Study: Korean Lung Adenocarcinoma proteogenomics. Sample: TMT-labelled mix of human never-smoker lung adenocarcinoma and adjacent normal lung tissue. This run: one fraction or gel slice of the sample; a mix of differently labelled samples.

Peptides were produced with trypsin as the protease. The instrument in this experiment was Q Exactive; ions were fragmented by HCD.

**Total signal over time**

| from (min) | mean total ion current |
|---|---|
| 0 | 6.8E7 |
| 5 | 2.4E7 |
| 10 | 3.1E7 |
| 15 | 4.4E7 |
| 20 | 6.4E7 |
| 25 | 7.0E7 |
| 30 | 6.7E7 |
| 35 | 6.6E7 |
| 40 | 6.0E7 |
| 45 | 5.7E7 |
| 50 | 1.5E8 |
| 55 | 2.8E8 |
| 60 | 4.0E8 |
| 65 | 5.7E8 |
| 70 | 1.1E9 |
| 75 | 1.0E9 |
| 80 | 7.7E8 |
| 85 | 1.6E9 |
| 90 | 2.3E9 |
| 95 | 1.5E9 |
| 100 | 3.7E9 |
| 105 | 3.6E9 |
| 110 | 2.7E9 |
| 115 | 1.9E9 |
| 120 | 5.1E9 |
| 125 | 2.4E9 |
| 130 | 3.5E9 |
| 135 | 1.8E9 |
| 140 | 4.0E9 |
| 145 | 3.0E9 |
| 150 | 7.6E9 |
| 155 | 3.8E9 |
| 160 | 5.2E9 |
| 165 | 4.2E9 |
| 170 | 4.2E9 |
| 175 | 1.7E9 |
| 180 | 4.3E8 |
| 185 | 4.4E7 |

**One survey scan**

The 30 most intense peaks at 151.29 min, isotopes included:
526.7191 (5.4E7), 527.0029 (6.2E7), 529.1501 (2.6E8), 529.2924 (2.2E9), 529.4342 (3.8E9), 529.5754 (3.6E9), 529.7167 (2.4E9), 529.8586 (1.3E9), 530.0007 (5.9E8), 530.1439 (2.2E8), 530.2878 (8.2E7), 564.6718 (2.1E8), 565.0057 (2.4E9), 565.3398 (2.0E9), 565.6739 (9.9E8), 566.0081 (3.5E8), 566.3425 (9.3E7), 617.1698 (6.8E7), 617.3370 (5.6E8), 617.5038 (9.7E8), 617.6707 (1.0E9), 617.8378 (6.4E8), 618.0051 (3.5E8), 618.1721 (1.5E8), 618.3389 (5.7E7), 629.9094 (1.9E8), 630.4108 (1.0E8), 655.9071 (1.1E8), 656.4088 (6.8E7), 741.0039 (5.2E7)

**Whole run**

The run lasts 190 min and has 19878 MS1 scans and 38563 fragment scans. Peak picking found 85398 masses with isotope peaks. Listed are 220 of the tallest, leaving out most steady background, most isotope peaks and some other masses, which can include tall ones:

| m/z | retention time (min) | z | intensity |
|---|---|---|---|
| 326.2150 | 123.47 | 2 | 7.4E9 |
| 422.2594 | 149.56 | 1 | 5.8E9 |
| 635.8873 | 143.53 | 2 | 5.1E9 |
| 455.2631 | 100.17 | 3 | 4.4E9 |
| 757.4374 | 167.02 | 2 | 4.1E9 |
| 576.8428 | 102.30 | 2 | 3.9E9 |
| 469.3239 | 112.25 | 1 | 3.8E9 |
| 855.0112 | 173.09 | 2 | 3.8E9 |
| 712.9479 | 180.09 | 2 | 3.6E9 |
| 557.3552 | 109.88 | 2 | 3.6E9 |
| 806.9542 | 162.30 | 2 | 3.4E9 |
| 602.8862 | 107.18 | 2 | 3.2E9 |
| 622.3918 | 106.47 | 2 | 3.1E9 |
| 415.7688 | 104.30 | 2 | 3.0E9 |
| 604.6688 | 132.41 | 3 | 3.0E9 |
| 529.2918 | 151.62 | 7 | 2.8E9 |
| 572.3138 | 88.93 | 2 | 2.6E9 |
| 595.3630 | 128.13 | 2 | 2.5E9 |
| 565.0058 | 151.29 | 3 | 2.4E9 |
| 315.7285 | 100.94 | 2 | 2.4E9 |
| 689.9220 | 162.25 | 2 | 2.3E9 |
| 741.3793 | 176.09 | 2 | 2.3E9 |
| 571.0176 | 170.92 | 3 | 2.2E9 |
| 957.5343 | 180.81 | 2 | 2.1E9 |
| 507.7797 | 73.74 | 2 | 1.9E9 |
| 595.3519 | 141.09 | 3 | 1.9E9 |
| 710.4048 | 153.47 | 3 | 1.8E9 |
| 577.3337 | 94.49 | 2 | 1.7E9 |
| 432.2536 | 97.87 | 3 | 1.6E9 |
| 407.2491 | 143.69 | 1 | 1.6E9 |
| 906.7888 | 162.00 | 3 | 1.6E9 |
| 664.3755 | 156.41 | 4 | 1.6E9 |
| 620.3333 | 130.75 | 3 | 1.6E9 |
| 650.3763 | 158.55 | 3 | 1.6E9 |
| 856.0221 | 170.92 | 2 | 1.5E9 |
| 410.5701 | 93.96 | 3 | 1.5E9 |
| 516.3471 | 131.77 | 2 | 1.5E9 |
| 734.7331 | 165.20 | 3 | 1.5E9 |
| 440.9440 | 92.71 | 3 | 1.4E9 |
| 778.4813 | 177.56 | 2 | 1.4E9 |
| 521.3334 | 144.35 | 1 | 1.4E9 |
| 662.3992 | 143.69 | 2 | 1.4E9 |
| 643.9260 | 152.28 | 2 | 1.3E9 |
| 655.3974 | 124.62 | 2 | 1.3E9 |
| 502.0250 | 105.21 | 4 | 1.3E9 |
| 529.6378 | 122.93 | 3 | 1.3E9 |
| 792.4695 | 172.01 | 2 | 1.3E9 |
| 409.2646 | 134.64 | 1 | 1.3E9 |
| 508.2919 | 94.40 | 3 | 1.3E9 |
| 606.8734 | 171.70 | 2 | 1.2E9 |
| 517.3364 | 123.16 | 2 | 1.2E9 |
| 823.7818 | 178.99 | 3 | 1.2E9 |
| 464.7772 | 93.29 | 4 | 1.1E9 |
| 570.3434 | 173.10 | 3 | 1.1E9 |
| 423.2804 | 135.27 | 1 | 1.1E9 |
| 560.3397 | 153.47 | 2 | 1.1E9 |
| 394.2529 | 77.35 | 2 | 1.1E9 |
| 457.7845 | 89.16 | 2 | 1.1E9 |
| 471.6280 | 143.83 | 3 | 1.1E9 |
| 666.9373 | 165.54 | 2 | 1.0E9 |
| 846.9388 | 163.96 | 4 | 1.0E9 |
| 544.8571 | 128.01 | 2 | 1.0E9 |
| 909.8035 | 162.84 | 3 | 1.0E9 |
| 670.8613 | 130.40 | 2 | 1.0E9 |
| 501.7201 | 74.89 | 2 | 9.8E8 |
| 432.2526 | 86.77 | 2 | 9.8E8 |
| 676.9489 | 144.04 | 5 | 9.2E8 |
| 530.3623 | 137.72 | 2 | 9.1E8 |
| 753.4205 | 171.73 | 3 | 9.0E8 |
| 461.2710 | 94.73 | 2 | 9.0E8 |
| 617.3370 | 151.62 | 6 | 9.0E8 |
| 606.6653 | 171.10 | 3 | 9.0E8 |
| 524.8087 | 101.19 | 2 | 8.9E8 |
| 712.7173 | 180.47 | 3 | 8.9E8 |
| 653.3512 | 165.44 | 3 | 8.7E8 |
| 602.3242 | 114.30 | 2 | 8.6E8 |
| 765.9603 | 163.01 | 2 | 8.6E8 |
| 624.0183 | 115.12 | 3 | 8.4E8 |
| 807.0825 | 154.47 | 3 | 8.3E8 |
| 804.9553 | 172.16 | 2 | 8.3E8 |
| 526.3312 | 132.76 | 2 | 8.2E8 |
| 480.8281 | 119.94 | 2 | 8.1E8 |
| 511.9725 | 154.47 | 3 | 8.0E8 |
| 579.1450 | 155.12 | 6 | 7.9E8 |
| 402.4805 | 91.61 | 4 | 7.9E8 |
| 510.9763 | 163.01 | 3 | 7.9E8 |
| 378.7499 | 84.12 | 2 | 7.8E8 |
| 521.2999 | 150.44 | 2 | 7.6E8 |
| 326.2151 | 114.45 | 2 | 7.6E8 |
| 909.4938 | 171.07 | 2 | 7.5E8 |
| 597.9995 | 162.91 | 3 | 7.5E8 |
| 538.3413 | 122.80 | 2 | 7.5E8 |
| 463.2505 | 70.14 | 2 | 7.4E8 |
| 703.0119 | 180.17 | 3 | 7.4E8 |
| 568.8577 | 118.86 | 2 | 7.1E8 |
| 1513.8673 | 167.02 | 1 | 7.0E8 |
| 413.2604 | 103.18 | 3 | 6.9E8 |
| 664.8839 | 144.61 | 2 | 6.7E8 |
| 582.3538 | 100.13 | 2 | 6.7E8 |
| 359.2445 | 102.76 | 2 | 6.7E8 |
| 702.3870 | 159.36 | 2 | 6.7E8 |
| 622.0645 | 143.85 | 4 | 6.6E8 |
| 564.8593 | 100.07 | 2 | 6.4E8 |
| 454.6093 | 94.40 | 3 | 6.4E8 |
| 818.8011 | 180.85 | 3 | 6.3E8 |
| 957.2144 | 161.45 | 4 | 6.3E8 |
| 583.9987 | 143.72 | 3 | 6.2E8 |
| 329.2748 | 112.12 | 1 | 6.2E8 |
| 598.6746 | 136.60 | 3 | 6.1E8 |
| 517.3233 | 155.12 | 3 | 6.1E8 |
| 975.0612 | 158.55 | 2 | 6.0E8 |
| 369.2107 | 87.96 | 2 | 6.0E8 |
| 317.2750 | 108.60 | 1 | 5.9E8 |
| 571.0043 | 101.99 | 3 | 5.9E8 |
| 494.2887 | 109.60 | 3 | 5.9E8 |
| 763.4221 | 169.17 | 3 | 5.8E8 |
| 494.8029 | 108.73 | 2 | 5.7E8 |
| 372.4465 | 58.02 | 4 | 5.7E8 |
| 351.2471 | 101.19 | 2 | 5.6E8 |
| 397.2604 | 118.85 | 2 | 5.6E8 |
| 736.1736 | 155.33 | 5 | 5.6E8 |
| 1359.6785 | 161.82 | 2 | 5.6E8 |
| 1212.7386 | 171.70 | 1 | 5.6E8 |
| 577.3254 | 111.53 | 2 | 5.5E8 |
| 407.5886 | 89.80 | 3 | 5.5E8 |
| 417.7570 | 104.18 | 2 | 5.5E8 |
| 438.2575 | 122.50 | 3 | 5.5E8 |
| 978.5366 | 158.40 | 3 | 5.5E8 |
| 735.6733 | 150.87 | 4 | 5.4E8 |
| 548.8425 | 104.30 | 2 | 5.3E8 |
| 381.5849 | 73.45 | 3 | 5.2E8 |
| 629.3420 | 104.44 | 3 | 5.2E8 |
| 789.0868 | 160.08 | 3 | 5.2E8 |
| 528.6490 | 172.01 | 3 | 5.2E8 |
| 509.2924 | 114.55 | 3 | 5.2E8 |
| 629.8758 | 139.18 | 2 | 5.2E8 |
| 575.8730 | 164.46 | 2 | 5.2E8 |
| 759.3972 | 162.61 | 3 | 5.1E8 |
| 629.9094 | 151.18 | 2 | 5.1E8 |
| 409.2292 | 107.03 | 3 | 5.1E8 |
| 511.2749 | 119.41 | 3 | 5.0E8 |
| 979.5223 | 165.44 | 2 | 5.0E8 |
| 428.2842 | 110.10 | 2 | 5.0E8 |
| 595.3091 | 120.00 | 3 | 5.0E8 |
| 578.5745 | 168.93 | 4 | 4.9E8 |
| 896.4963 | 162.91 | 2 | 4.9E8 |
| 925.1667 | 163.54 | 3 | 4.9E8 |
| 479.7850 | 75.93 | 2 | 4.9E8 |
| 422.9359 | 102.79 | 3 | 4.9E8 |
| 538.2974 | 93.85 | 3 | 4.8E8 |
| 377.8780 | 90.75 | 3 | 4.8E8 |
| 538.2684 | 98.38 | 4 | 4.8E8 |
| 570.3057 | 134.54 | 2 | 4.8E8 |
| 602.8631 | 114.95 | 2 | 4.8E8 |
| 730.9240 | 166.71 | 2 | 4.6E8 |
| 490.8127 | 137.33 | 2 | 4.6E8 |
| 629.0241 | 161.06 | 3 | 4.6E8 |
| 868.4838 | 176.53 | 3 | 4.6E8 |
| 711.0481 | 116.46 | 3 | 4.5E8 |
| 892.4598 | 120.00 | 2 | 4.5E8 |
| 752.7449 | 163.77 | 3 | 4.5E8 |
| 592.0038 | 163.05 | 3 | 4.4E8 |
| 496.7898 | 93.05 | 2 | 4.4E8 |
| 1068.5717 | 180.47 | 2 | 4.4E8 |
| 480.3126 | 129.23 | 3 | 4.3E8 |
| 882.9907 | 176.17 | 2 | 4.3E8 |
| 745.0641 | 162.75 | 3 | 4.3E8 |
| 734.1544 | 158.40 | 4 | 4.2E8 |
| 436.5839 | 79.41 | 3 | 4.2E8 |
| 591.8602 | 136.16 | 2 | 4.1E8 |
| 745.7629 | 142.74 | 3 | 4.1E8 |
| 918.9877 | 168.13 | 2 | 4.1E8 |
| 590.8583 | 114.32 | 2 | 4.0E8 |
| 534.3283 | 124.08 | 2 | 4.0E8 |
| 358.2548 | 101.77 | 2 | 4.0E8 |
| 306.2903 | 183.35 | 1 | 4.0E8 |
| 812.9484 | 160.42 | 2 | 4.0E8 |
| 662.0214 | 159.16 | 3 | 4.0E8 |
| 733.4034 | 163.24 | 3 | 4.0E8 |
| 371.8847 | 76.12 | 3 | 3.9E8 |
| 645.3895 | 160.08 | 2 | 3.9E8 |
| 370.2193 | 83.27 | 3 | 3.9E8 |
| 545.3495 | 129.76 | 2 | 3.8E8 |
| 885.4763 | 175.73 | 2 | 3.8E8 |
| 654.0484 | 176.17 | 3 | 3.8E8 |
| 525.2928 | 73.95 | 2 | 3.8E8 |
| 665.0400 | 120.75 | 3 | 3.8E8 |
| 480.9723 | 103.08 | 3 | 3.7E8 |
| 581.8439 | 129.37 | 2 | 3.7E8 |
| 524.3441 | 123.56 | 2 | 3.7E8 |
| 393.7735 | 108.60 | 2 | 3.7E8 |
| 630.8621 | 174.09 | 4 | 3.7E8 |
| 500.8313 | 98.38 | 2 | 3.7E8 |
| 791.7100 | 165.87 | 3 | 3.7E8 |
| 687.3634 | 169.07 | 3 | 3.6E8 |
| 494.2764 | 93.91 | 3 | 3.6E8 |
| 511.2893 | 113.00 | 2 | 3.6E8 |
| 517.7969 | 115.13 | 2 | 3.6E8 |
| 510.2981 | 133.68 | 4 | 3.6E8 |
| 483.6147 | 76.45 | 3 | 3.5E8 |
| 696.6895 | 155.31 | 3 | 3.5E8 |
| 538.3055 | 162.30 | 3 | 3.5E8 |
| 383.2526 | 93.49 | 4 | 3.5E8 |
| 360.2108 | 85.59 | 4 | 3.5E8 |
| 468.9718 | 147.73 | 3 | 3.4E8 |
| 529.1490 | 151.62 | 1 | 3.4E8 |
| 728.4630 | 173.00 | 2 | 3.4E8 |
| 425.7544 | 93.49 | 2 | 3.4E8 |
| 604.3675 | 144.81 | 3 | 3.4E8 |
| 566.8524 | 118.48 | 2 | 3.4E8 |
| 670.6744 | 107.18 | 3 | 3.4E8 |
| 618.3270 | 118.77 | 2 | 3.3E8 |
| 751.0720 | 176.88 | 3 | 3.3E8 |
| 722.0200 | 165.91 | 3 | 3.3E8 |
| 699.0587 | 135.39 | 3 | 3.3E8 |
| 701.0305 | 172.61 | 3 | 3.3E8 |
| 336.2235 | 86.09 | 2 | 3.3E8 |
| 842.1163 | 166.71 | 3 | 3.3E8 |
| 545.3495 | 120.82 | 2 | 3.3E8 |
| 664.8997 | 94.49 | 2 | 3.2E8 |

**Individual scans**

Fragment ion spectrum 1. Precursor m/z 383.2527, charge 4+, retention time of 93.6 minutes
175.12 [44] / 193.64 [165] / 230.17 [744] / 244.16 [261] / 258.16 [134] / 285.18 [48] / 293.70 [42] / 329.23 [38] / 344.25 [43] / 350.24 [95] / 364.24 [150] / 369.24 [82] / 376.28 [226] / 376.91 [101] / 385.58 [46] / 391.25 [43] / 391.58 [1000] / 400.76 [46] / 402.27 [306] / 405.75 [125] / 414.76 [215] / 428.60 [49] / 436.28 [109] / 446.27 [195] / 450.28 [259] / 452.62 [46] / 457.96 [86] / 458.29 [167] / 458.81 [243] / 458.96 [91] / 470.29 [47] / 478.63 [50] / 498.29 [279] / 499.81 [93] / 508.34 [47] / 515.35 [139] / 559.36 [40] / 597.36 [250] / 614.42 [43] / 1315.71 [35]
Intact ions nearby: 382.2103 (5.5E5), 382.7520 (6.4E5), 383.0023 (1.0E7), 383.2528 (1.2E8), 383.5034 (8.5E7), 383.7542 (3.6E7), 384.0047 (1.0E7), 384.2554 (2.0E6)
Ions assigned: 376.28 (y1+) | 402.27 (y5++) | 458.81 (y6++) | 508.34 (y7++) | 193.64 (b1++) | 258.16 (b2++) | 364.24 (b4++) | 414.76 (b5++) | 450.28 (b6++) | 499.81 (b7++) | 385.58 (b8+++) | 515.35 (y2-NH3+) | 614.42 (y3-NH3+) | 498.29 (b2-NH3+) | 597.36 (b3-NH3+) | 405.75 (b5-H2O++) | 230.17 (whole tag)
Proposed sequence: (+229.16)-REVITAVRK(+229.16) (0.99)
From: Collagen alpha-3(VI) chain (COL6A3, P12111)

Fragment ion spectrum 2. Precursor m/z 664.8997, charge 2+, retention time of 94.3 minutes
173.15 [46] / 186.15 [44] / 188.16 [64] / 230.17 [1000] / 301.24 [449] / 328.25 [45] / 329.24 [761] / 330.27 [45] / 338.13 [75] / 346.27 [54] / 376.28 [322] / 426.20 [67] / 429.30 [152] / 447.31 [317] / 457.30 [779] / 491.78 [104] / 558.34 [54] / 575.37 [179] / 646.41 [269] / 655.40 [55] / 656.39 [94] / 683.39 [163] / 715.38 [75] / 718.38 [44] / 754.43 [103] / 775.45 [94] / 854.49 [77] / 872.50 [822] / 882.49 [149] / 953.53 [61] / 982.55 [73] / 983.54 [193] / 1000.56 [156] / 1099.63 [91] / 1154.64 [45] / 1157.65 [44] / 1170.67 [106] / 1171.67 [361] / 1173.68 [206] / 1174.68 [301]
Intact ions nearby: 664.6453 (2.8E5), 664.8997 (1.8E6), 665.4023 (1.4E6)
Ions assigned: 376.28 (y1+) | 447.31 (y2+) | 575.37 (y3+) | 646.41 (y4+) | 775.45 (y5+) | 872.50 (y6+) | 1000.56 (y7+) | 329.24 (b1+) | 457.30 (b2+) | 683.39 (b4+) | 754.43 (b5+) | 882.49 (b6+) | 953.53 (b7+) | 558.34 (y3-NH3+) | 854.49 (y6-H2O+) | 982.55 (y7-H2O+) | 983.54 (y7-NH3+) | 491.78 (y7-H2O++) | 301.24 (a1+) | 429.30 (a2+) | 655.40 (a4+) | 656.39 (p-NH3++) | 426.20 (QPEA internal) | 230.17 (whole tag)
Proposed sequence: (+229.16)-VQPEAQAK(+229.16) (0.99)
From: Proteasome activator complex subunit 1 (PSME1, Q06323)

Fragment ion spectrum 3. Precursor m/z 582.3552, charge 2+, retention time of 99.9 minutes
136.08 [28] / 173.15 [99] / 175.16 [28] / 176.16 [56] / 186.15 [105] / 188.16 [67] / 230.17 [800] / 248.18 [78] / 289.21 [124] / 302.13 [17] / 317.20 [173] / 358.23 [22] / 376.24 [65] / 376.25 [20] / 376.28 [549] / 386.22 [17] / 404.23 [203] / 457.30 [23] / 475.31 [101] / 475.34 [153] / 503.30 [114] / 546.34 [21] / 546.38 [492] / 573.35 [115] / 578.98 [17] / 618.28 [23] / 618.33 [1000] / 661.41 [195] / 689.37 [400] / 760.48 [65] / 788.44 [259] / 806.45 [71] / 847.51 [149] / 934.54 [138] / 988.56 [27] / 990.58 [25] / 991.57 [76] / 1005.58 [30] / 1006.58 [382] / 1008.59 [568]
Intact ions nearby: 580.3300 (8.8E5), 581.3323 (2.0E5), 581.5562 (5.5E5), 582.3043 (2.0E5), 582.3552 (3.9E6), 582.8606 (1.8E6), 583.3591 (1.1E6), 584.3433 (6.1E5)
Ions assigned: 376.28 (y1+) | 475.34 (y2+) | 546.38 (y3+) | 661.41 (y4+) | 760.48 (y5+) | 847.51 (y6+) | 317.20 (b1+) | 404.23 (b2+) | 503.30 (b3+) | 618.33 (b4+) | 689.37 (b5+) | 788.44 (b6+) | 386.22 (b2-H2O+) | 289.21 (a1+) | 376.24 (a2+) | 475.31 (a3+) | 573.35 (p-H2O++) | 302.13 (SVD internal) | 230.17 (whole tag)
Proposed sequence: (+229.16)-SSVDAVK(+229.16) (0.99)
From: Collagen alpha-1(VI) chain (COL6A1, P12109)

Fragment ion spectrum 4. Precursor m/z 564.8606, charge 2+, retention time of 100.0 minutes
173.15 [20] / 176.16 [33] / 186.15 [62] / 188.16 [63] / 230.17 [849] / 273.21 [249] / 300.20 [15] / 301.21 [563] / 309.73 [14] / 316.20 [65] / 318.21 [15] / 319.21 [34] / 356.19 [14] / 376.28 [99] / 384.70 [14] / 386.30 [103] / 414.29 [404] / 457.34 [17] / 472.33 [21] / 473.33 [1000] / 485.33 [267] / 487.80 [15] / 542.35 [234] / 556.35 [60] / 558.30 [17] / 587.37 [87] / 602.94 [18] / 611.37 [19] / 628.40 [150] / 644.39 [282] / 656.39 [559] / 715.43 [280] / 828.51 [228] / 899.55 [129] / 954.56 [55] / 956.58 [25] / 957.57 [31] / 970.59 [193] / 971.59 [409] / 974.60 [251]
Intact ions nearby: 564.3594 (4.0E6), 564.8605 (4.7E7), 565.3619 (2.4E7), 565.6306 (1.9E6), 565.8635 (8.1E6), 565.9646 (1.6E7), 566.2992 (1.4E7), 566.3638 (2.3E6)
Ions assigned: 376.28 (y1+) | 473.33 (y2+) | 587.37 (y3+) | 644.39 (y4+) | 715.43 (y5+) | 828.51 (y6+) | 301.21 (b1+) | 414.29 (b2+) | 485.33 (b3+) | 542.35 (b4+) | 656.39 (b5+) | 273.21 (a1+) | 386.30 (a2+) | 457.34 (a3+) | 628.40 (a5+) | 556.35 (p-NH3++) | 356.19 (LAGN internal) | 230.17 (whole tag)
Proposed sequence: (+229.16)-ALAGNPK(+229.16) (0.99)
From: SH3 domain-binding glutamic acid-rich-like protein 3 (SH3BGRL3, Q9H299) (or a close relative)

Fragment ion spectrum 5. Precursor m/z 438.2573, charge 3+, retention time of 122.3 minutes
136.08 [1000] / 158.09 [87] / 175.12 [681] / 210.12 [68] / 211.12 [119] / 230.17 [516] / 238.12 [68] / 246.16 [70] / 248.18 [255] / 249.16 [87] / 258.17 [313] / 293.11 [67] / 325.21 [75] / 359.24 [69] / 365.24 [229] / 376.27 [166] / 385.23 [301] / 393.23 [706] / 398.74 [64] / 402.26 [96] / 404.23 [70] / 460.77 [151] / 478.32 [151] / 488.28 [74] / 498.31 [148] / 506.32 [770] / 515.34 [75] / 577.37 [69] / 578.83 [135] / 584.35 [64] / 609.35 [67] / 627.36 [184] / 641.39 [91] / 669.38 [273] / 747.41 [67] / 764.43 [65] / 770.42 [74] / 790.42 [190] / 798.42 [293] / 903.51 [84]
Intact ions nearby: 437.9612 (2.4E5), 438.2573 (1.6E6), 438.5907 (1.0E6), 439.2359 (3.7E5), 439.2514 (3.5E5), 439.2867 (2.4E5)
Ions assigned: 175.12 (y1+) | 402.26 (y3+) | 515.34 (y4+) | 258.17 (y4++) | 404.23 (y6++) | 460.77 (y7++) | 393.23 (b1+) | 506.32 (b2+) | 669.38 (b3+) | 798.42 (b4+) | 158.09 (y1-NH3+) | 385.23 (y3-NH3+) | 498.31 (y4-NH3+) | 627.36 (y5-NH3+) | 790.42 (y6-NH3+) | 903.51 (y7-NH3+) | 365.24 (a1+) | 478.32 (a2+) | 641.39 (a3+) | 770.42 (a4+) | 293.11 (YE internal) | 136.08 (imm Y) | 230.17 (whole tag)
Proposed sequence: (+229.16)-YLYEIARR (0.99)
From: Albumin (ALB, P02768)

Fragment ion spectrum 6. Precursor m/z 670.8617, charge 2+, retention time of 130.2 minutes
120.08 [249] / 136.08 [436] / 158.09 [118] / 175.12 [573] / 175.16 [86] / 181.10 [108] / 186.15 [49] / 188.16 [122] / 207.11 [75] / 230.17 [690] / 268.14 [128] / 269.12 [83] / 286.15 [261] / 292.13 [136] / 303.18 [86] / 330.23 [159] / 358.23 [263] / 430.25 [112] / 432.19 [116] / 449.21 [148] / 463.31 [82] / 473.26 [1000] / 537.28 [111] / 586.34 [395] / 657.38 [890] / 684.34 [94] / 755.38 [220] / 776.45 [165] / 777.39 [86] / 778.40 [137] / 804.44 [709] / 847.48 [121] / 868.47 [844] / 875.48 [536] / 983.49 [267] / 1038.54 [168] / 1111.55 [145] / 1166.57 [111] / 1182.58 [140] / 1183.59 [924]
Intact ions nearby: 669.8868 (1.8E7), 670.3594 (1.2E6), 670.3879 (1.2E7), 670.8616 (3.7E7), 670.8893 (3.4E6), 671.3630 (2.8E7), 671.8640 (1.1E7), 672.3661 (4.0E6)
Ions assigned: 175.12 (y1+) | 303.18 (y2+) | 537.28 (y4+) | 684.34 (y5+) | 755.38 (y6+) | 868.47 (y7+) | 983.49 (y8+) | 358.23 (b1+) | 473.26 (b2+) | 586.34 (b3+) | 657.38 (b4+) | 804.44 (b5+) | 875.48 (b6+) | 1038.54 (b7+) | 158.09 (y1-NH3+) | 286.15 (y2-NH3+) | 449.21 (y3-NH3+) | 330.23 (a1+) | 776.45 (a5+) | 847.48 (a6+) | 292.13 (YQ internal) | 120.08 (imm F) | 136.08 (imm Y) | 230.17 (whole tag)
Proposed sequence: (+229.16)-QDIAFAYQR (0.99)
From: Annexin A2 (ANXA2, P07355)

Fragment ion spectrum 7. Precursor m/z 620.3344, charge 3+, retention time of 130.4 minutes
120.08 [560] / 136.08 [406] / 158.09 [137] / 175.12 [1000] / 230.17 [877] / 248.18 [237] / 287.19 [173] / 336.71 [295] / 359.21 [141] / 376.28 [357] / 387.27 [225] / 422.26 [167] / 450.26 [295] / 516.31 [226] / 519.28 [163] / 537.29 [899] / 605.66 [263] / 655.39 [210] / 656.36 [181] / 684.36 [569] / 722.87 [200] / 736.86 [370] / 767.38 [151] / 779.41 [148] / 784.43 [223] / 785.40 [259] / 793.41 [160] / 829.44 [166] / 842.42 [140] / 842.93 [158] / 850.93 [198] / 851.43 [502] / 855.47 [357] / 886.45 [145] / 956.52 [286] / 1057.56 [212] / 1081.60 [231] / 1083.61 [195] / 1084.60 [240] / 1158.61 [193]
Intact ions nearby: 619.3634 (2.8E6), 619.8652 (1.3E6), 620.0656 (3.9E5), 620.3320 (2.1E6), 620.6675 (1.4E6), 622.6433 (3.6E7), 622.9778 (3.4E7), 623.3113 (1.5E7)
Ions assigned: 175.12 (y1+) | 387.27 (y3+) | 516.31 (y4+) | 336.71 (y5++) | 287.19 (b1+) | 450.26 (b2+) | 537.29 (b3+) | 684.36 (b4+) | 785.40 (b5+) | 886.45 (b6+) | 736.86 (b11++) | 793.41 (b12++) | 842.93 (b13++) | 158.09 (y1-NH3+) | 655.39 (y5-NH3+) | 784.43 (y6-NH3+) | 855.47 (y7-NH3+) | 956.52 (y8-NH3+) | 1057.56 (y9-NH3+) | 1158.61 (y10-NH3+) | 519.28 (b3-H2O+) | 422.26 (a2+) | 656.36 (a4+) | 120.08 (imm F) | 136.08 (imm Y) | 230.17 (whole tag)
Proposed sequence: (+229.16)-GYSFTTTAEREIVR (0.99)
From: Actin, cytoplasmic 1 (ACTB, P60709) (or a close relative)

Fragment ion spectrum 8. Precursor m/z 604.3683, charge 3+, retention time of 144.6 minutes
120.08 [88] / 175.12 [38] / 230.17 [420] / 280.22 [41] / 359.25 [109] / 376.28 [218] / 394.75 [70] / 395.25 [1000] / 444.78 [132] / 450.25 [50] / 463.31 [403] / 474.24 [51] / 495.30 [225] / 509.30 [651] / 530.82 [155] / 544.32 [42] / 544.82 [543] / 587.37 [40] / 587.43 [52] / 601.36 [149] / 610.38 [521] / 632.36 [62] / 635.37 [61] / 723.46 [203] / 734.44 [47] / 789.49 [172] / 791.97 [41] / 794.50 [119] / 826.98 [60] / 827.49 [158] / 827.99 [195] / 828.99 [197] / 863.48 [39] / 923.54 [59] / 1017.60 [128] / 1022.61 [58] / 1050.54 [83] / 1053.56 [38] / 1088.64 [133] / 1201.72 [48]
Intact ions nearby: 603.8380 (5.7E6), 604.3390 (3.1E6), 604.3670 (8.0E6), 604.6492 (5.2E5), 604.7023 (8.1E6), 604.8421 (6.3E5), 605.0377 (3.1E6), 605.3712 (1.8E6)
Ions assigned: 376.28 (y1+) | 463.31 (y2+) | 610.38 (y3+) | 723.46 (y4+) | 794.50 (y5+) | 923.54 (y6+) | 1022.61 (y7+) | 587.43 (b1+) | 789.49 (b3+) | 395.25 (b3++) | 444.78 (b4++) | 1017.60 (b5+) | 509.30 (b5++) | 1088.64 (b6+) | 544.82 (b6++) | 1201.72 (b7+) | 601.36 (b7++) | 120.08 (imm F) | 230.17 (whole tag)
Proposed sequence: (+229.16)-K(+229.16)SDVEAIFSK(+229.16) (0.99)
From: Heterogeneous nuclear ribonucleoproteins C1/C2 (HNRNPC, P07910) (or a close relative)

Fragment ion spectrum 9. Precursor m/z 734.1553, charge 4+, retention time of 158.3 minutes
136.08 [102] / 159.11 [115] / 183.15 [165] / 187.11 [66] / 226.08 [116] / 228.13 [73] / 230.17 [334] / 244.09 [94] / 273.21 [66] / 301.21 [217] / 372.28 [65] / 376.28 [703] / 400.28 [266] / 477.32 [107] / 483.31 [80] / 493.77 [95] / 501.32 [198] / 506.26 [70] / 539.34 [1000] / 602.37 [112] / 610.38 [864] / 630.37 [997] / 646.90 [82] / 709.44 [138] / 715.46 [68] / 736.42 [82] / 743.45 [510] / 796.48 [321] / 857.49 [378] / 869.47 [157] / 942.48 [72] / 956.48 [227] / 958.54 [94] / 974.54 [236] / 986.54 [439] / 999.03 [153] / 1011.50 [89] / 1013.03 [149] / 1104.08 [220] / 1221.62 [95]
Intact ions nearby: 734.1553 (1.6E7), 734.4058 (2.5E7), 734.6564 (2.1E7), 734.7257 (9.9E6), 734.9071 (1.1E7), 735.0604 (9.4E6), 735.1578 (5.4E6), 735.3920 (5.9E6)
Ions assigned: 376.28 (y1+) | 539.34 (y2+) | 610.38 (y3+) | 709.44 (y4+) | 796.48 (y5+) | 646.90 (y9++) | 869.47 (y13++) | 974.54 (y15++) | 301.21 (b1+) | 400.28 (b2+) | 501.32 (b3+) | 630.37 (b4+) | 743.45 (b5+) | 857.49 (b6+) | 986.54 (b7+) | 956.48 (b15++) | 1013.03 (b16++) | 483.31 (b3-H2O+) | 1104.08 (b18-H2O++) | 273.21 (a1+) | 372.28 (a2+) | 602.37 (a4+) | 715.46 (a5+) | 958.54 (a7+) | 159.11 (SV-CO internal) | 187.11 (SV internal) | 226.08 (NE-H2O internal) | 228.13 (LN internal) | 244.09 (NE internal) | 136.08 (imm Y) | 230.17 (whole tag)
Proposed sequence: (+229.16)-AVTELNEPLSNEDRNLLSVAYK(+229.16) (0.99)
From: 14-3-3 protein eta (YWHAH, Q04917)

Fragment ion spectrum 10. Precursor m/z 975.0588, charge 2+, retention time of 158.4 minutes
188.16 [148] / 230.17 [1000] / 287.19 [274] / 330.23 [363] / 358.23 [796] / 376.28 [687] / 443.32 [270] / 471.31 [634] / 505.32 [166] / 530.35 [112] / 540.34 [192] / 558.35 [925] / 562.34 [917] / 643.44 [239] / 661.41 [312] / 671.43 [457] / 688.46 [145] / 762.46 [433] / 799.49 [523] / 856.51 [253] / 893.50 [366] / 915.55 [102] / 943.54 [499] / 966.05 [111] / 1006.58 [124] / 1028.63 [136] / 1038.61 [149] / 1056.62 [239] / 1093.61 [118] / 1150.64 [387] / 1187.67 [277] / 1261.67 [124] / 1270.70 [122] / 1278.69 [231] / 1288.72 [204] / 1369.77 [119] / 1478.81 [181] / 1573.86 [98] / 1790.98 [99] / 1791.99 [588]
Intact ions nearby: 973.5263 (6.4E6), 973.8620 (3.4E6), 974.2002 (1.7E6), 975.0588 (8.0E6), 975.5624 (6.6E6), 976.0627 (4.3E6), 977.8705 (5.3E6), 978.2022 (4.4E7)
Ions assigned: 376.28 (y1+) | 505.32 (y2+) | 562.34 (y3+) | 661.41 (y4+) | 762.46 (y5+) | 893.50 (y6+) | 1006.58 (y7+) | 1093.61 (y8+) | 1150.64 (y9+) | 1278.69 (y10+) | 1478.81 (y12+) | 287.19 (b1+) | 358.23 (b2+) | 471.31 (b3+) | 558.35 (b4+) | 671.43 (b5+) | 799.49 (b6+) | 856.51 (b7+) | 943.54 (b8+) | 1056.62 (b9+) | 1187.67 (b10+) | 1288.72 (b11+) | 1573.86 (b14+) | 1261.67 (y10-NH3+) | 540.34 (b4-H2O+) | 1038.61 (b9-H2O+) | 1270.70 (b11-H2O+) | 1369.77 (b12-H2O+) | 330.23 (a2+) | 443.32 (a3+) | 530.35 (a4+) | 643.44 (a5+) | 915.55 (a8+) | 1028.63 (a9+) | 966.05 (p-H2O++) | 230.17 (whole tag)
Proposed sequence: (+229.16)-GALSLQGSIMTVGEK(+229.16) (0.99)
From: Pulmonary surfactant-associated protein A1 (SFTPA1, Q8IWL2) (or a close relative)

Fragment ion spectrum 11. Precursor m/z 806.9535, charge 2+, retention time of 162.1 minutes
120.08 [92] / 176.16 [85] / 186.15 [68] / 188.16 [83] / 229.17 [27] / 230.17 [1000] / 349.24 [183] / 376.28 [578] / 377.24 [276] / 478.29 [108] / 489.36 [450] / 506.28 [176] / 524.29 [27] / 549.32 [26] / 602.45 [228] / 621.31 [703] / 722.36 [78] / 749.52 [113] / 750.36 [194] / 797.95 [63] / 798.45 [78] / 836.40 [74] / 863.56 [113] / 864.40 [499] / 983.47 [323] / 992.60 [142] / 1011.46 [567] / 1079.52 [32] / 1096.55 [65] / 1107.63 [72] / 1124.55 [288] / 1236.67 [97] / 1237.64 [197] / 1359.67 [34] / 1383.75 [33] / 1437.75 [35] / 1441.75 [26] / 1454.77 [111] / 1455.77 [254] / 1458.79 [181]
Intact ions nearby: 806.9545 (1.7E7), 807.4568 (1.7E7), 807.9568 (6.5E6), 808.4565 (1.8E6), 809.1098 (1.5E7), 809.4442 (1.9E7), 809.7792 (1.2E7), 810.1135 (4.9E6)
Ions assigned: 376.28 (y1+) | 489.36 (y2+) | 602.45 (y3+) | 749.52 (y4+) | 863.56 (y5+) | 992.60 (y6+) | 1107.63 (y7+) | 1236.67 (y8+) | 377.24 (b1+) | 506.28 (b2+) | 621.31 (b3+) | 750.36 (b4+) | 864.40 (b5+) | 1011.46 (b6+) | 1124.55 (b7+) | 1237.64 (b8+) | 349.24 (a1+) | 478.29 (a2+) | 722.36 (a4+) | 836.40 (a5+) | 983.47 (a6+) | 1096.55 (a7+) | 797.95 (p-H2O++) | 798.45 (p-NH3++) | 120.08 (imm F) | 230.17 (whole tag)
Proposed sequence: (+229.16)-FEDENFILK(+229.16) (0.99)
From: Peptidyl-prolyl cis-trans isomerase A (PPIA, P62937)

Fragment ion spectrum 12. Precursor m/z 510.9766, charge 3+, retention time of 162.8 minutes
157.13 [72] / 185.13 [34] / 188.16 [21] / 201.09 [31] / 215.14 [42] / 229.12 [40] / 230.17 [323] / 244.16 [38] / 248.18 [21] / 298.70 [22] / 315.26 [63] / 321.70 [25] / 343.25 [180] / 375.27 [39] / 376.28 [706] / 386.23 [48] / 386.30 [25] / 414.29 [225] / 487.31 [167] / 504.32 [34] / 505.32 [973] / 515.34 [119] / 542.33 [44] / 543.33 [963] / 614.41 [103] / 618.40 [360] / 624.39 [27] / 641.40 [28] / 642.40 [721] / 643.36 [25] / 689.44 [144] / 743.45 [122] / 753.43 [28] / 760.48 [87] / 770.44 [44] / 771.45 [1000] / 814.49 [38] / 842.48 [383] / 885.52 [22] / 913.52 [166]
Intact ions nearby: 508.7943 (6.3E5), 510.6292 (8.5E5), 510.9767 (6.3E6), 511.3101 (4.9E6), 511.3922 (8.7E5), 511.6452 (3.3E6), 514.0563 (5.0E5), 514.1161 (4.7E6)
Ions assigned: 376.28 (y1+) | 505.32 (y2+) | 618.40 (y3+) | 689.44 (y4+) | 760.48 (y5+) | 343.25 (b1+) | 414.29 (b2+) | 543.33 (b3+) | 642.40 (b4+) | 771.45 (b5+) | 842.48 (b6+) | 913.52 (b7+) | 487.31 (y2-H2O+) | 244.16 (y2-H2O++) | 743.45 (y5-NH3+) | 624.39 (b4-H2O+) | 753.43 (b5-H2O+) | 315.26 (a1+) | 386.30 (a2+) | 515.34 (a3+) | 614.41 (a4+) | 814.49 (a6+) | 885.52 (a7+) | 157.13 (AL-CO internal) | 185.13 (AL internal) | 201.09 (AE internal) | 229.12 (EV internal) | 230.17 (whole tag)
Proposed sequence: (+229.16)-LAEVEAALEK(+229.16) (0.99)
From: Plectin (PLEC, Q15149)

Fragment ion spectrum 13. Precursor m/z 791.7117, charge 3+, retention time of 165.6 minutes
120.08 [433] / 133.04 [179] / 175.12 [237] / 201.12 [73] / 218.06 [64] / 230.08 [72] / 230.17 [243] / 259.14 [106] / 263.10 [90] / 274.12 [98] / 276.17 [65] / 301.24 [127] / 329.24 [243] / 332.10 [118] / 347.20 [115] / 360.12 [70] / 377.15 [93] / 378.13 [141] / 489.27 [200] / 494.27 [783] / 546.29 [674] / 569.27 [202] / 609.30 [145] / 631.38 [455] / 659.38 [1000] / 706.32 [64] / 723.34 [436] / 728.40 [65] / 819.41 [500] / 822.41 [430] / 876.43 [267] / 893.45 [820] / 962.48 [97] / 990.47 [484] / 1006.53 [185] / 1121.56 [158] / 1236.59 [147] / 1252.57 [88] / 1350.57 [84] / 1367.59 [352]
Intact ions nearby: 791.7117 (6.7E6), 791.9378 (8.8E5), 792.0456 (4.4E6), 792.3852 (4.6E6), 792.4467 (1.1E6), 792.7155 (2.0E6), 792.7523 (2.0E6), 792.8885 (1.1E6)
Ions assigned: 175.12 (y1+) | 276.17 (y2+) | 347.20 (y3+) | 494.27 (y4+) | 609.30 (y5+) | 723.34 (y6+) | 822.41 (y7+) | 893.45 (y8+) | 1006.53 (y9+) | 1121.56 (y10+) | 1236.59 (y11+) | 329.24 (b1+) | 489.27 (b2+) | 546.29 (b3+) | 659.38 (b4+) | 819.41 (b5+) | 876.43 (b6+) | 990.47 (b7+) | 1252.57 (b9+) | 1367.59 (b10+) | 259.14 (y2-NH3+) | 706.32 (y6-NH3+) | 1350.57 (b10-NH3+) | 301.24 (a1+) | 631.38 (a4+) | 962.48 (a7+) | 218.06 (C(+57.02)G internal) | 230.08 (ND internal) | 263.10 (FD internal) | 332.10 (C(+57.02)GN internal) | 377.15 (NFD internal) | 378.13 (FDD internal) | 120.08 (imm F) | 133.04 (imm C(cam)) | 230.17 (whole tag)
Proposed sequence: (+229.16)-VC(+57.02)GLC(+57.02)GNFDDIAVNDFATR (0.99)
From: Mucin-5AC (MUC5AC, P98088)

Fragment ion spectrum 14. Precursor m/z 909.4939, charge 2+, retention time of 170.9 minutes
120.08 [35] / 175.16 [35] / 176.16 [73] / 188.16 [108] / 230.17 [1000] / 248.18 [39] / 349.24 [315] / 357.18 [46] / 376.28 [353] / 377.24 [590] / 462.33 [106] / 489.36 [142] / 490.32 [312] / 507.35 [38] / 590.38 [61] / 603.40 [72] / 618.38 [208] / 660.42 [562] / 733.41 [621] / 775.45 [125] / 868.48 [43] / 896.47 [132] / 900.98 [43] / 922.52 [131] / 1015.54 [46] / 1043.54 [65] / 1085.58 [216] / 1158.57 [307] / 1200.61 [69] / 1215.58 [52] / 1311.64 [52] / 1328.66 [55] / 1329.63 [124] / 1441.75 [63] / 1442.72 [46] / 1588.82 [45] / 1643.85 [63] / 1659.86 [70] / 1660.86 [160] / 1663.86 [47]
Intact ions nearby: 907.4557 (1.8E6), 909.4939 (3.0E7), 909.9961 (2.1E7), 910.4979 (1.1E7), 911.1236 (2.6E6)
Ions assigned: 376.28 (y1+) | 489.36 (y2+) | 603.40 (y3+) | 660.42 (y4+) | 775.45 (y5+) | 922.52 (y6+) | 1085.58 (y7+) | 1200.61 (y8+) | 1328.66 (y9+) | 1441.75 (y10+) | 377.24 (b1+) | 490.32 (b2+) | 618.38 (b3+) | 733.41 (b4+) | 896.47 (b5+) | 1043.54 (b6+) | 1158.57 (b7+) | 1215.58 (b8+) | 1329.63 (b9+) | 1442.72 (b10+) | 349.24 (a1+) | 462.33 (a2+) | 590.38 (a3+) | 868.48 (a5+) | 1015.54 (a6+) | 900.98 (p-NH3++) | 357.18 (LQD internal) | 120.08 (imm F) | 230.17 (whole tag)
Proposed sequence: (+229.16)-FLQDYFDGNLK(+229.16) (0.99)
From: Protein disulfide-isomerase A3 (PDIA3, P30101)

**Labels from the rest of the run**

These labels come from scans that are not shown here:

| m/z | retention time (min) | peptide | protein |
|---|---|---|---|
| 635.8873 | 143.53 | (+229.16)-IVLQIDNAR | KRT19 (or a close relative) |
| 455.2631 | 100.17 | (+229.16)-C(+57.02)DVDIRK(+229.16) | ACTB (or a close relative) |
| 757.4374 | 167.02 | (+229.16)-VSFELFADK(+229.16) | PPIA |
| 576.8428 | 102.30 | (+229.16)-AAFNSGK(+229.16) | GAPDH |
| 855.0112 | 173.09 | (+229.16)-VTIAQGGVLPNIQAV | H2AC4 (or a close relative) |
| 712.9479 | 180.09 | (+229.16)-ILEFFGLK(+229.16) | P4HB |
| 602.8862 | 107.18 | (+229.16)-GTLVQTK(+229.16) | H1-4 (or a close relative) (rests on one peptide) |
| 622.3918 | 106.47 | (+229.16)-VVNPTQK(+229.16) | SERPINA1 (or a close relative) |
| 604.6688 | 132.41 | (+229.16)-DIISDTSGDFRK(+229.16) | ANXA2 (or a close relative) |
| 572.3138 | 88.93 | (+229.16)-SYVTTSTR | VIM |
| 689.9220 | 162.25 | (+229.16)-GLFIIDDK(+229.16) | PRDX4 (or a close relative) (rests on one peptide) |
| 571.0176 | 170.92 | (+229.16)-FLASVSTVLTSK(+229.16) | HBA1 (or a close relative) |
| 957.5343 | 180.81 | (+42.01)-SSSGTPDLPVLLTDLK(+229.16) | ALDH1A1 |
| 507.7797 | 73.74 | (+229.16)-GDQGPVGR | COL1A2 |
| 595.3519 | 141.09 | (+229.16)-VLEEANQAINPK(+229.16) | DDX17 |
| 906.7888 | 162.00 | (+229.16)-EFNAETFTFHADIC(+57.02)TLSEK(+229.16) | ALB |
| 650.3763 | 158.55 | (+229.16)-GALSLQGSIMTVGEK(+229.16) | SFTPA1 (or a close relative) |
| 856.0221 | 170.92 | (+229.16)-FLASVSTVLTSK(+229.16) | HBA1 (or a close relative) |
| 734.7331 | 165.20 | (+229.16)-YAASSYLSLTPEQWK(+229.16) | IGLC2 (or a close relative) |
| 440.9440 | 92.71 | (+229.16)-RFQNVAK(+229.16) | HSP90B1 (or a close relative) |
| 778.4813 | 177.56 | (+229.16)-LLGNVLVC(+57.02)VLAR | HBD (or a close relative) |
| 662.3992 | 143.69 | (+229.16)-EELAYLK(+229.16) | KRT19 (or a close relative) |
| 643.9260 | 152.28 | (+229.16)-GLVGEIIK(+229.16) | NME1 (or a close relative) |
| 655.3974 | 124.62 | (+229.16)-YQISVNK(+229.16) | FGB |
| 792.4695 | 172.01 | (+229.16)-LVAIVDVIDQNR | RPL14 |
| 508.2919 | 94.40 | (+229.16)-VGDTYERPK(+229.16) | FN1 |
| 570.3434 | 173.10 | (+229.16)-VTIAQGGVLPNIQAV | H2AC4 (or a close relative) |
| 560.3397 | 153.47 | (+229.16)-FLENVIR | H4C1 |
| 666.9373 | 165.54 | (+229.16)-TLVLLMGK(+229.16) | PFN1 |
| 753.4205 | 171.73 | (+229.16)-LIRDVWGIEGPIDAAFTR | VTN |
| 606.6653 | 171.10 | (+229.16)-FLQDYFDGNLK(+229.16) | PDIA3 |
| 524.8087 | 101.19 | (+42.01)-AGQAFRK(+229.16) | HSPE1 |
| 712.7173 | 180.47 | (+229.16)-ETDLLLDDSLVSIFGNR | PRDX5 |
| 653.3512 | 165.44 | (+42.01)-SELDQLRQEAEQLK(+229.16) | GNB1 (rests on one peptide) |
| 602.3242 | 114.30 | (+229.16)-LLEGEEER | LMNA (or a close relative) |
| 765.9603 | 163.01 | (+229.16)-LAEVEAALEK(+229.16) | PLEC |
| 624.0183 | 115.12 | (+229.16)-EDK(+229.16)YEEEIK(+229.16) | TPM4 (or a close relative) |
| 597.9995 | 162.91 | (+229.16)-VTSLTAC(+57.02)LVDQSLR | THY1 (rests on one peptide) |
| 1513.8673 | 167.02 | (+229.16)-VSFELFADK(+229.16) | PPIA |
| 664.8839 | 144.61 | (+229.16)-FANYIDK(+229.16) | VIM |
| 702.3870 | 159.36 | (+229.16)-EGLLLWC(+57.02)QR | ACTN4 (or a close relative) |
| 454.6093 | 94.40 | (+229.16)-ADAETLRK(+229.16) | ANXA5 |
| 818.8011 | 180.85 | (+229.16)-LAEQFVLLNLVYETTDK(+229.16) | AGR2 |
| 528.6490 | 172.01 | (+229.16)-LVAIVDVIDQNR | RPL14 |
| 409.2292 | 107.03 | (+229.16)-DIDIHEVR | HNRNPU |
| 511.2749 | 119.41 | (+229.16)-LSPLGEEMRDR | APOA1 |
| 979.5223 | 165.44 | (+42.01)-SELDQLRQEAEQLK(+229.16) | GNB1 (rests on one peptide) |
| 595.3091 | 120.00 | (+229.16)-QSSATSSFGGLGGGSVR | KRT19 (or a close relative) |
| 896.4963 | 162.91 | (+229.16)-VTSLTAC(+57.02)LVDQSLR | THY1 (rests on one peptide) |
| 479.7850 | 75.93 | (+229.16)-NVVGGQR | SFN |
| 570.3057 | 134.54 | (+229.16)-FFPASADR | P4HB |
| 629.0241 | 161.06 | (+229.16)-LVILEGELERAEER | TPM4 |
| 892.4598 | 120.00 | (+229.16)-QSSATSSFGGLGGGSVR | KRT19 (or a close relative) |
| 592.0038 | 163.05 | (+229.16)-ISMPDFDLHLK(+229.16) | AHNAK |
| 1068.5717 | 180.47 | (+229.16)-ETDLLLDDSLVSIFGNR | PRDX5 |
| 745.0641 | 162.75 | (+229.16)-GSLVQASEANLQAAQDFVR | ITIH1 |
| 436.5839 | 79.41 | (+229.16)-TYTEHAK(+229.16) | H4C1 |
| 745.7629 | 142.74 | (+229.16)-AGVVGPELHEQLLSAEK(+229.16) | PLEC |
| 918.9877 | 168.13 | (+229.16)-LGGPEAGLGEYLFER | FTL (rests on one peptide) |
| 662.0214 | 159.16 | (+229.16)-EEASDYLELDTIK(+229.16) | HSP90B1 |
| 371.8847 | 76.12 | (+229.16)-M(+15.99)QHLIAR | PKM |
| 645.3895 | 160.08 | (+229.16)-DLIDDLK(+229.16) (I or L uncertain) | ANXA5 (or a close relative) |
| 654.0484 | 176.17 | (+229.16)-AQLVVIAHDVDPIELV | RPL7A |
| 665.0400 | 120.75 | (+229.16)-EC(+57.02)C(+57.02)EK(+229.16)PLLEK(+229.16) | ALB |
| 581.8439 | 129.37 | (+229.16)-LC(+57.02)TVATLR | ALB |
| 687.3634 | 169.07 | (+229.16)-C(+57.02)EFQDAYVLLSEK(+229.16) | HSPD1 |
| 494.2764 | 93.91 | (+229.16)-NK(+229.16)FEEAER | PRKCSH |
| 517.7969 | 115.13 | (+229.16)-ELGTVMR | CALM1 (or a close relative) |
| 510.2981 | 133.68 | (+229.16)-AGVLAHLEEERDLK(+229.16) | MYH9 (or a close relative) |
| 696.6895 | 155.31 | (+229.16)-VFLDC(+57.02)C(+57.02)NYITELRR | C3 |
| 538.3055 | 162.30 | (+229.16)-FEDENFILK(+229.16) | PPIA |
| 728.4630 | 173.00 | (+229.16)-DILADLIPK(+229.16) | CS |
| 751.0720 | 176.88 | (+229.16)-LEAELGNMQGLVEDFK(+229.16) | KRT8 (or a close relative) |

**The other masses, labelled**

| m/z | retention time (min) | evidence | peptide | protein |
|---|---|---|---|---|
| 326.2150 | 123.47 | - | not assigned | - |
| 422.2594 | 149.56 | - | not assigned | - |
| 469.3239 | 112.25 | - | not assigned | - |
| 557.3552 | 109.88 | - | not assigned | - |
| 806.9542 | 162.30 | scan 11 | (+229.16)-FEDENFILK(+229.16) | PPIA |
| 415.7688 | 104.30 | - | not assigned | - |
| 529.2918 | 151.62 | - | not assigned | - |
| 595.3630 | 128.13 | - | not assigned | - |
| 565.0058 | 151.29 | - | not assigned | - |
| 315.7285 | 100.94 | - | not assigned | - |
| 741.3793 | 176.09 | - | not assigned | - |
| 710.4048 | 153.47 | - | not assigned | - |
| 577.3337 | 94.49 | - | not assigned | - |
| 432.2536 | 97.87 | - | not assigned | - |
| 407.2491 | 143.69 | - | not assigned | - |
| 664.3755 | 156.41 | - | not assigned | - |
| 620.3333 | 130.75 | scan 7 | (+229.16)-GYSFTTTAEREIVR | ACTB (or a close relative) |
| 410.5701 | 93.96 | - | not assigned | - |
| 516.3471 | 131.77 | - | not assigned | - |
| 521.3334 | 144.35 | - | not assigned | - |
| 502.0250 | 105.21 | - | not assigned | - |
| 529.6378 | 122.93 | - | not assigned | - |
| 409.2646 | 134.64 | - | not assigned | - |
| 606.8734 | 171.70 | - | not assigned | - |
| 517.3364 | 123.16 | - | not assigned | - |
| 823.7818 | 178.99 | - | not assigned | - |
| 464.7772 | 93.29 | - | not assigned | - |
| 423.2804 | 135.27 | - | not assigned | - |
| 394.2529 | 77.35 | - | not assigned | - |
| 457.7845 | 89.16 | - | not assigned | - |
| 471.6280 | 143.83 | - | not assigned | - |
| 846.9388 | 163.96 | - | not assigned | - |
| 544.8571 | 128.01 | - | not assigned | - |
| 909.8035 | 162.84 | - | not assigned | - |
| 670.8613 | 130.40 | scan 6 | (+229.16)-QDIAFAYQR | ANXA2 |
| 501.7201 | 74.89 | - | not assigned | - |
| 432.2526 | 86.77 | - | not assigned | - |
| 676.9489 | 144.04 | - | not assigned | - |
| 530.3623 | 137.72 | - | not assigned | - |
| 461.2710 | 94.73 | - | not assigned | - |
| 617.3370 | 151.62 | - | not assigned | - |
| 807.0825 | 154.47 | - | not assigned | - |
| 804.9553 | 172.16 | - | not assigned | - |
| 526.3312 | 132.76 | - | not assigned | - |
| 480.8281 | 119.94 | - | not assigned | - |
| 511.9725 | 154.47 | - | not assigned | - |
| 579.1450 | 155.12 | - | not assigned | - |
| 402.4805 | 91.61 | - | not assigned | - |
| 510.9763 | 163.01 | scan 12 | (+229.16)-LAEVEAALEK(+229.16) | PLEC |
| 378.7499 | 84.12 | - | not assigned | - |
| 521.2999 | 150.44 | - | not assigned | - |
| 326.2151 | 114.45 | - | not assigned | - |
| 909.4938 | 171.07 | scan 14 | (+229.16)-FLQDYFDGNLK(+229.16) | PDIA3 |
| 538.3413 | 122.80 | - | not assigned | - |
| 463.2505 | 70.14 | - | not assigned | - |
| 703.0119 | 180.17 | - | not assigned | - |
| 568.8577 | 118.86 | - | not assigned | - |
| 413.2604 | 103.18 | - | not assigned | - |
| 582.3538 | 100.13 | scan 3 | (+229.16)-SSVDAVK(+229.16) | COL6A1 |
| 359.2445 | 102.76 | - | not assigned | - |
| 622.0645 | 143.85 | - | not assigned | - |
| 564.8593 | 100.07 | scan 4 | (+229.16)-ALAGNPK(+229.16) | SH3BGRL3 (or a close relative) |
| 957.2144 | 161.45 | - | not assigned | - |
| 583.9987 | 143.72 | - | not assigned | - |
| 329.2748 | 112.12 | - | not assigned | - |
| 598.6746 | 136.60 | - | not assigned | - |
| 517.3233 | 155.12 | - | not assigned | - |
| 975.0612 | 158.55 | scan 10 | (+229.16)-GALSLQGSIMTVGEK(+229.16) | SFTPA1 (or a close relative) |
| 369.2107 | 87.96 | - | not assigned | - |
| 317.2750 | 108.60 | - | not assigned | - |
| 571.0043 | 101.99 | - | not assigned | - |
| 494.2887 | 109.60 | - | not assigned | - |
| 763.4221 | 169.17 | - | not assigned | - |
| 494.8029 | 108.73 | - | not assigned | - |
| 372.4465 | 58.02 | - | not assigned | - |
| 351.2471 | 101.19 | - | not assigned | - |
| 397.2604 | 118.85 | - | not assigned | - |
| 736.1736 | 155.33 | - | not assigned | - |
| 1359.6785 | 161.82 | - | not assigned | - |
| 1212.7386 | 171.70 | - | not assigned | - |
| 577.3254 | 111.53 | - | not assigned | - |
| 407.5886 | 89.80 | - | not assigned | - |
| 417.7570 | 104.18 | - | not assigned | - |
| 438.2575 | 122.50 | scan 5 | (+229.16)-YLYEIARR | ALB |
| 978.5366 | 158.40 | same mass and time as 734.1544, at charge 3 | (+229.16)-AVTELNEPLSNEDRNLLSVAYK(+229.16) | YWHAH |
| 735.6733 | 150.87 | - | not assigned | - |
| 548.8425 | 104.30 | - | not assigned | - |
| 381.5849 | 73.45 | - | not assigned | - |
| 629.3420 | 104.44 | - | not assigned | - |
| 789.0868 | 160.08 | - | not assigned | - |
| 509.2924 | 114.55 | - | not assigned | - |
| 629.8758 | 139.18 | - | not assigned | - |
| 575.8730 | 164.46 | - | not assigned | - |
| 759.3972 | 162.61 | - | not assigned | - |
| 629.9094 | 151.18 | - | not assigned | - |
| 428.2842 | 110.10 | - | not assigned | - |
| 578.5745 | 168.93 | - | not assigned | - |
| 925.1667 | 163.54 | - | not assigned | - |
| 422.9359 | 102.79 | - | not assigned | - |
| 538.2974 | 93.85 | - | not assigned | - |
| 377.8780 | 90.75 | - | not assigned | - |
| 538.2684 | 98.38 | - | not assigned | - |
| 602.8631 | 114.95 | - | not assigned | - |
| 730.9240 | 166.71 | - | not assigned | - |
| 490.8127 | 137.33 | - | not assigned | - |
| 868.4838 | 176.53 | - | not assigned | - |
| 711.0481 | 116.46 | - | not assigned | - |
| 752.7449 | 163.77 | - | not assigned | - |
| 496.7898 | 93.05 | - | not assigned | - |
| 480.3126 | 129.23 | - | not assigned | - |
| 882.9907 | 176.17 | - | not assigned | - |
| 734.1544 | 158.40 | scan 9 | (+229.16)-AVTELNEPLSNEDRNLLSVAYK(+229.16) | YWHAH |
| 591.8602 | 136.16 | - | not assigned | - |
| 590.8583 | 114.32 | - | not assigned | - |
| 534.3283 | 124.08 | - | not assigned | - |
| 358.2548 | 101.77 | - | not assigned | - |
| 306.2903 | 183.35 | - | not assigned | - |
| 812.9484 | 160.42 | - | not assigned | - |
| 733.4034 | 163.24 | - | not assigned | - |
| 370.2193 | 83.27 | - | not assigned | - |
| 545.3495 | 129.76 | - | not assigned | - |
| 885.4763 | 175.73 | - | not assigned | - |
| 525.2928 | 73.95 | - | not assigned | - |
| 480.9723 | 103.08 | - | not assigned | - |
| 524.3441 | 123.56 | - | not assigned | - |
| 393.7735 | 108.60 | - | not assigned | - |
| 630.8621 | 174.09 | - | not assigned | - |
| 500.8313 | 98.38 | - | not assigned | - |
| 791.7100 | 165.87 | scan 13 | (+229.16)-VC(+57.02)GLC(+57.02)GNFDDIAVNDFATR | MUC5AC |
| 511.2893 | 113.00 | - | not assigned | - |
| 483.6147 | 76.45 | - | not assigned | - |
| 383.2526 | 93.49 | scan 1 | (+229.16)-REVITAVRK(+229.16) | COL6A3 |
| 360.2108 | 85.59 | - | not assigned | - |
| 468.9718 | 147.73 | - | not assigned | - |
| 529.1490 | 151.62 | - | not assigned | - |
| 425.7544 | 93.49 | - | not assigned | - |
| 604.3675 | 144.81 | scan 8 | (+229.16)-K(+229.16)SDVEAIFSK(+229.16) | HNRNPC (or a close relative) |
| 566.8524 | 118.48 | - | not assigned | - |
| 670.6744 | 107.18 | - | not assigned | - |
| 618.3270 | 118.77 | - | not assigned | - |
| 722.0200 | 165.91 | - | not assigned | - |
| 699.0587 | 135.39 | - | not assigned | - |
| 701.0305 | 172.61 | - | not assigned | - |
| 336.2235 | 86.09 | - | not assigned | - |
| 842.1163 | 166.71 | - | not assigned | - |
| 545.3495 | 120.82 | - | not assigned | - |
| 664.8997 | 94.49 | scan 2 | (+229.16)-VQPEAQAK(+229.16) | PSME1 |

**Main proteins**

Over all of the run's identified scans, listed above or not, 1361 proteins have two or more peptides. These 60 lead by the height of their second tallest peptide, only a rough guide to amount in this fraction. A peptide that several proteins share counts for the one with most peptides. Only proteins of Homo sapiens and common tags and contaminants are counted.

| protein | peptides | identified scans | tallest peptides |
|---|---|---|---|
| Actin, cytoplasmic 1 (ACTB, P60709) | 24 | 59 | 7.8E9 4.4E9 1.6E9 |
| Peptidyl-prolyl cis-trans isomerase A (PPIA, P62937) | 5 | 12 | 4.1E9 3.4E9 7.3E6 |
| Annexin A2 (ANXA2, P07355) | 19 | 43 | 3.0E9 2.3E9 1.0E9 |
| Keratin, type I cytoskeletal 19 (KRT19, P08727) | 18 | 44 | 5.1E9 1.4E9 5.0E8 |
| Glyceraldehyde-3-phosphate dehydrogenase (GAPDH, P04406) | 21 | 43 | 3.9E9 1.2E9 3.7E8 |
| Vimentin (VIM, P08670) | 26 | 51 | 2.6E9 6.7E8 3.2E8 |
| Plectin (PLEC, Q15149) | 52 | 74 | 8.6E8 5.6E8 4.1E8 |
| Albumin (ALB, P02768) | 61 | 119 | 1.6E9 5.5E8 3.8E8 |
| Profilin-1 (PFN1, P07737) | 6 | 24 | 1.0E9 5.4E8 5.3E6 |
| Protein disulfide-isomerase (P4HB, P07237) | 10 | 19 | 3.6E9 4.8E8 5.1E7 |
| Tropomyosin alpha-4 chain (TPM4, P67936) | 9 | 12 | 8.4E8 4.6E8 1.8E8 |
| Histone H4 (H4C1, P62805) | 10 | 16 | 1.1E9 4.2E8 3.5E7 |
| Endoplasmin (HSP90B1, P14625) | 12 | 19 | 1.4E9 4.0E8 3.7E8 |
| Annexin A5 (ANXA5, P08758) | 8 | 14 | 6.4E8 3.9E8 1.7E7 |
| Mucin-5AC (MUC5AC, P98088) | 33 | 46 | 5.2E8 3.7E8 1.6E8 |
| Myosin-9 (MYH9, P35579) | 34 | 58 | 3.6E8 3.4E8 1.8E8 |
| Prelamin-A/C (LMNA, P02545) | 20 | 30 | 8.6E8 3.2E8 2.0E8 |
| Anterior gradient protein 2 homolog (AGR2, O95994) | 5 | 9 | 6.3E8 3.1E8 1.2E7 |
| Protein disulfide-isomerase A3 (PDIA3, P30101) | 11 | 18 | 9.0E8 2.9E8 8.0E7 |
| Citrate synthase, mitochondrial (CS, O75390) | 3 | 6 | 3.4E8 2.6E8 1.8E6 |
| Complement C3 (C3, P01024) | 15 | 19 | 3.5E8 2.3E8 1.8E8 |
| Alpha-1-antitrypsin (SERPINA1, P01009) | 16 | 24 | 3.1E9 2.1E8 5.2E7 |
| Pyruvate kinase PKM (PKM, P14618) | 21 | 30 | 3.9E8 2.0E8 9.0E7 |
| Heat shock cognate 71 kDa protein (HSPA8, P11142) | 20 | 27 | 3.0E8 1.9E8 8.0E7 |
| Elongation factor 1-alpha 1 (EEF1A1, P68104) (or a close relative) | 13 | 31 | 1.6E9 1.8E8 1.1E8 |
| Small ribosomal subunit protein uS4 (RPS9, P46781) | 4 | 6 | 2.2E8 1.8E8 6.2E7 |
| Fibronectin (FN1, P02751) | 22 | 30 | 1.3E9 1.7E8 5.5E7 |
| Transgelin-2 (TAGLN2, P37802) | 8 | 24 | 1.8E8 1.7E8 3.5E7 |
| Vinculin (VCL, P18206) | 11 | 17 | 1.9E8 1.7E8 5.3E7 |
| Keratin, type II cytoskeletal 8 (KRT8, P05787) | 20 | 36 | 3.3E8 1.5E8 1.0E8 |
| Collagen alpha-3(VI) chain (COL6A3, P12111) | 19 | 26 | 3.5E8 1.5E8 1.1E8 |
| Clathrin heavy chain 1 (CLTC, Q00610) | 14 | 19 | 2.6E8 1.5E8 8.6E7 |
| Collagen alpha-2(I) chain (COL1A2, P08123) | 8 | 15 | 1.9E9 1.5E8 8.4E6 |
| Collagen alpha-1(VI) chain (COL6A1, P12109) | 14 | 23 | 6.7E8 1.4E8 6.8E7 |
| X-ray repair cross-complementing protein 5 (XRCC5, P13010) | 6 | 9 | 2.1E8 1.4E8 8.2E7 |
| Large ribosomal subunit protein uL2 (RPL8, P62917) | 3 | 5 | 1.9E8 1.3E8 7.1E6 |
| Prosaposin (PSAP, P07602) | 6 | 11 | 1.4E8 1.2E8 2.8E7 |
| Eukaryotic initiation factor 4A-II (EIF4A2, Q14240) | 4 | 10 | 1.4E8 1.2E8 5.6E6 |
| Splicing factor, proline- and glutamine-rich (SFPQ, P23246) | 5 | 7 | 1.3E8 1.2E8 1.1E8 |
| Aldehyde dehydrogenase 1A1 (ALDH1A1, P00352) | 4 | 6 | 2.1E9 1.1E8 6.7E7 |
| Small ribosomal subunit protein eS1 (RPS3A, P61247) | 3 | 5 | 1.2E8 1.1E8 7.1E6 |
| Ubiquitin-like protein ISG15 (ISG15, P05161) | 2 | 3 | 1.3E8 1.1E8 |
| Fibrinogen beta chain (FGB, P02675) | 13 | 21 | 1.3E9 1.0E8 2.4E7 |
| Stress-induced-phosphoprotein 1 (STIP1, P31948) | 8 | 8 | 1.1E8 1.0E8 9.2E6 |
| Neuroblast differentiation-associated protein AHNAK (AHNAK, Q09666) | 31 | 40 | 4.4E8 9.8E7 3.7E7 |
| Glucosidase 2 subunit beta (PRKCSH, P14314) | 2 | 3 | 3.6E8 9.5E7 |
| Ras-related protein Rab-11B (RAB11B, Q15907) (or a close relative) | 3 | 5 | 9.6E7 9.3E7 1.5E6 |
| Destrin (DSTN, P60981) | 2 | 4 | 1.1E8 9.3E7 |
| 6-phosphogluconate dehydrogenase, decarboxylating (PGD, P52209) | 4 | 9 | 1.7E8 9.2E7 5.4E6 |
| ATP synthase F(1) complex subunit alpha, mitochondrial (ATP5F1A, P25705) | 11 | 12 | 9.3E7 8.8E7 1.7E7 |
| Apolipoprotein C-I (APOC1, P02654) | 3 | 4 | 8.8E7 8.6E7 4.4E6 |
| Cytochrome c oxidase subunit 5B, mitochondrial (COX5B, P10606) | 2 | 3 | 1.1E8 8.6E7 |
| Ribosome-binding protein 1 (RRBP1, Q9P2E9) | 10 | 18 | 9.6E7 8.5E7 2.8E7 |
| Heterogeneous nuclear ribonucleoprotein U (HNRNPU, Q00839) | 5 | 7 | 5.1E8 8.5E7 7.5E6 |
| Basement membrane-specific heparan sulfate proteoglycan core protein (HSPG2, P98160) | 18 | 25 | 9.0E7 8.1E7 6.7E7 |
| X-ray repair cross-complementing protein 6 (XRCC6, P12956) | 8 | 12 | 2.4E8 8.1E7 1.1E7 |
| Alpha-actinin-4 (ACTN4, O43707) | 20 | 35 | 6.7E8 7.9E7 3.0E7 |
| Heat shock protein HSP 90-beta (HSP90AB1, P08238) | 14 | 19 | 1.5E8 7.7E7 4.6E7 |
| Far upstream element-binding protein 1 (FUBP1, Q96AE4) | 3 | 4 | 8.7E7 7.6E7 5.4E7 |
| Aconitate hydratase, mitochondrial (ACO2, Q99798) | 6 | 7 | 1.4E8 7.5E7 5.8E6 |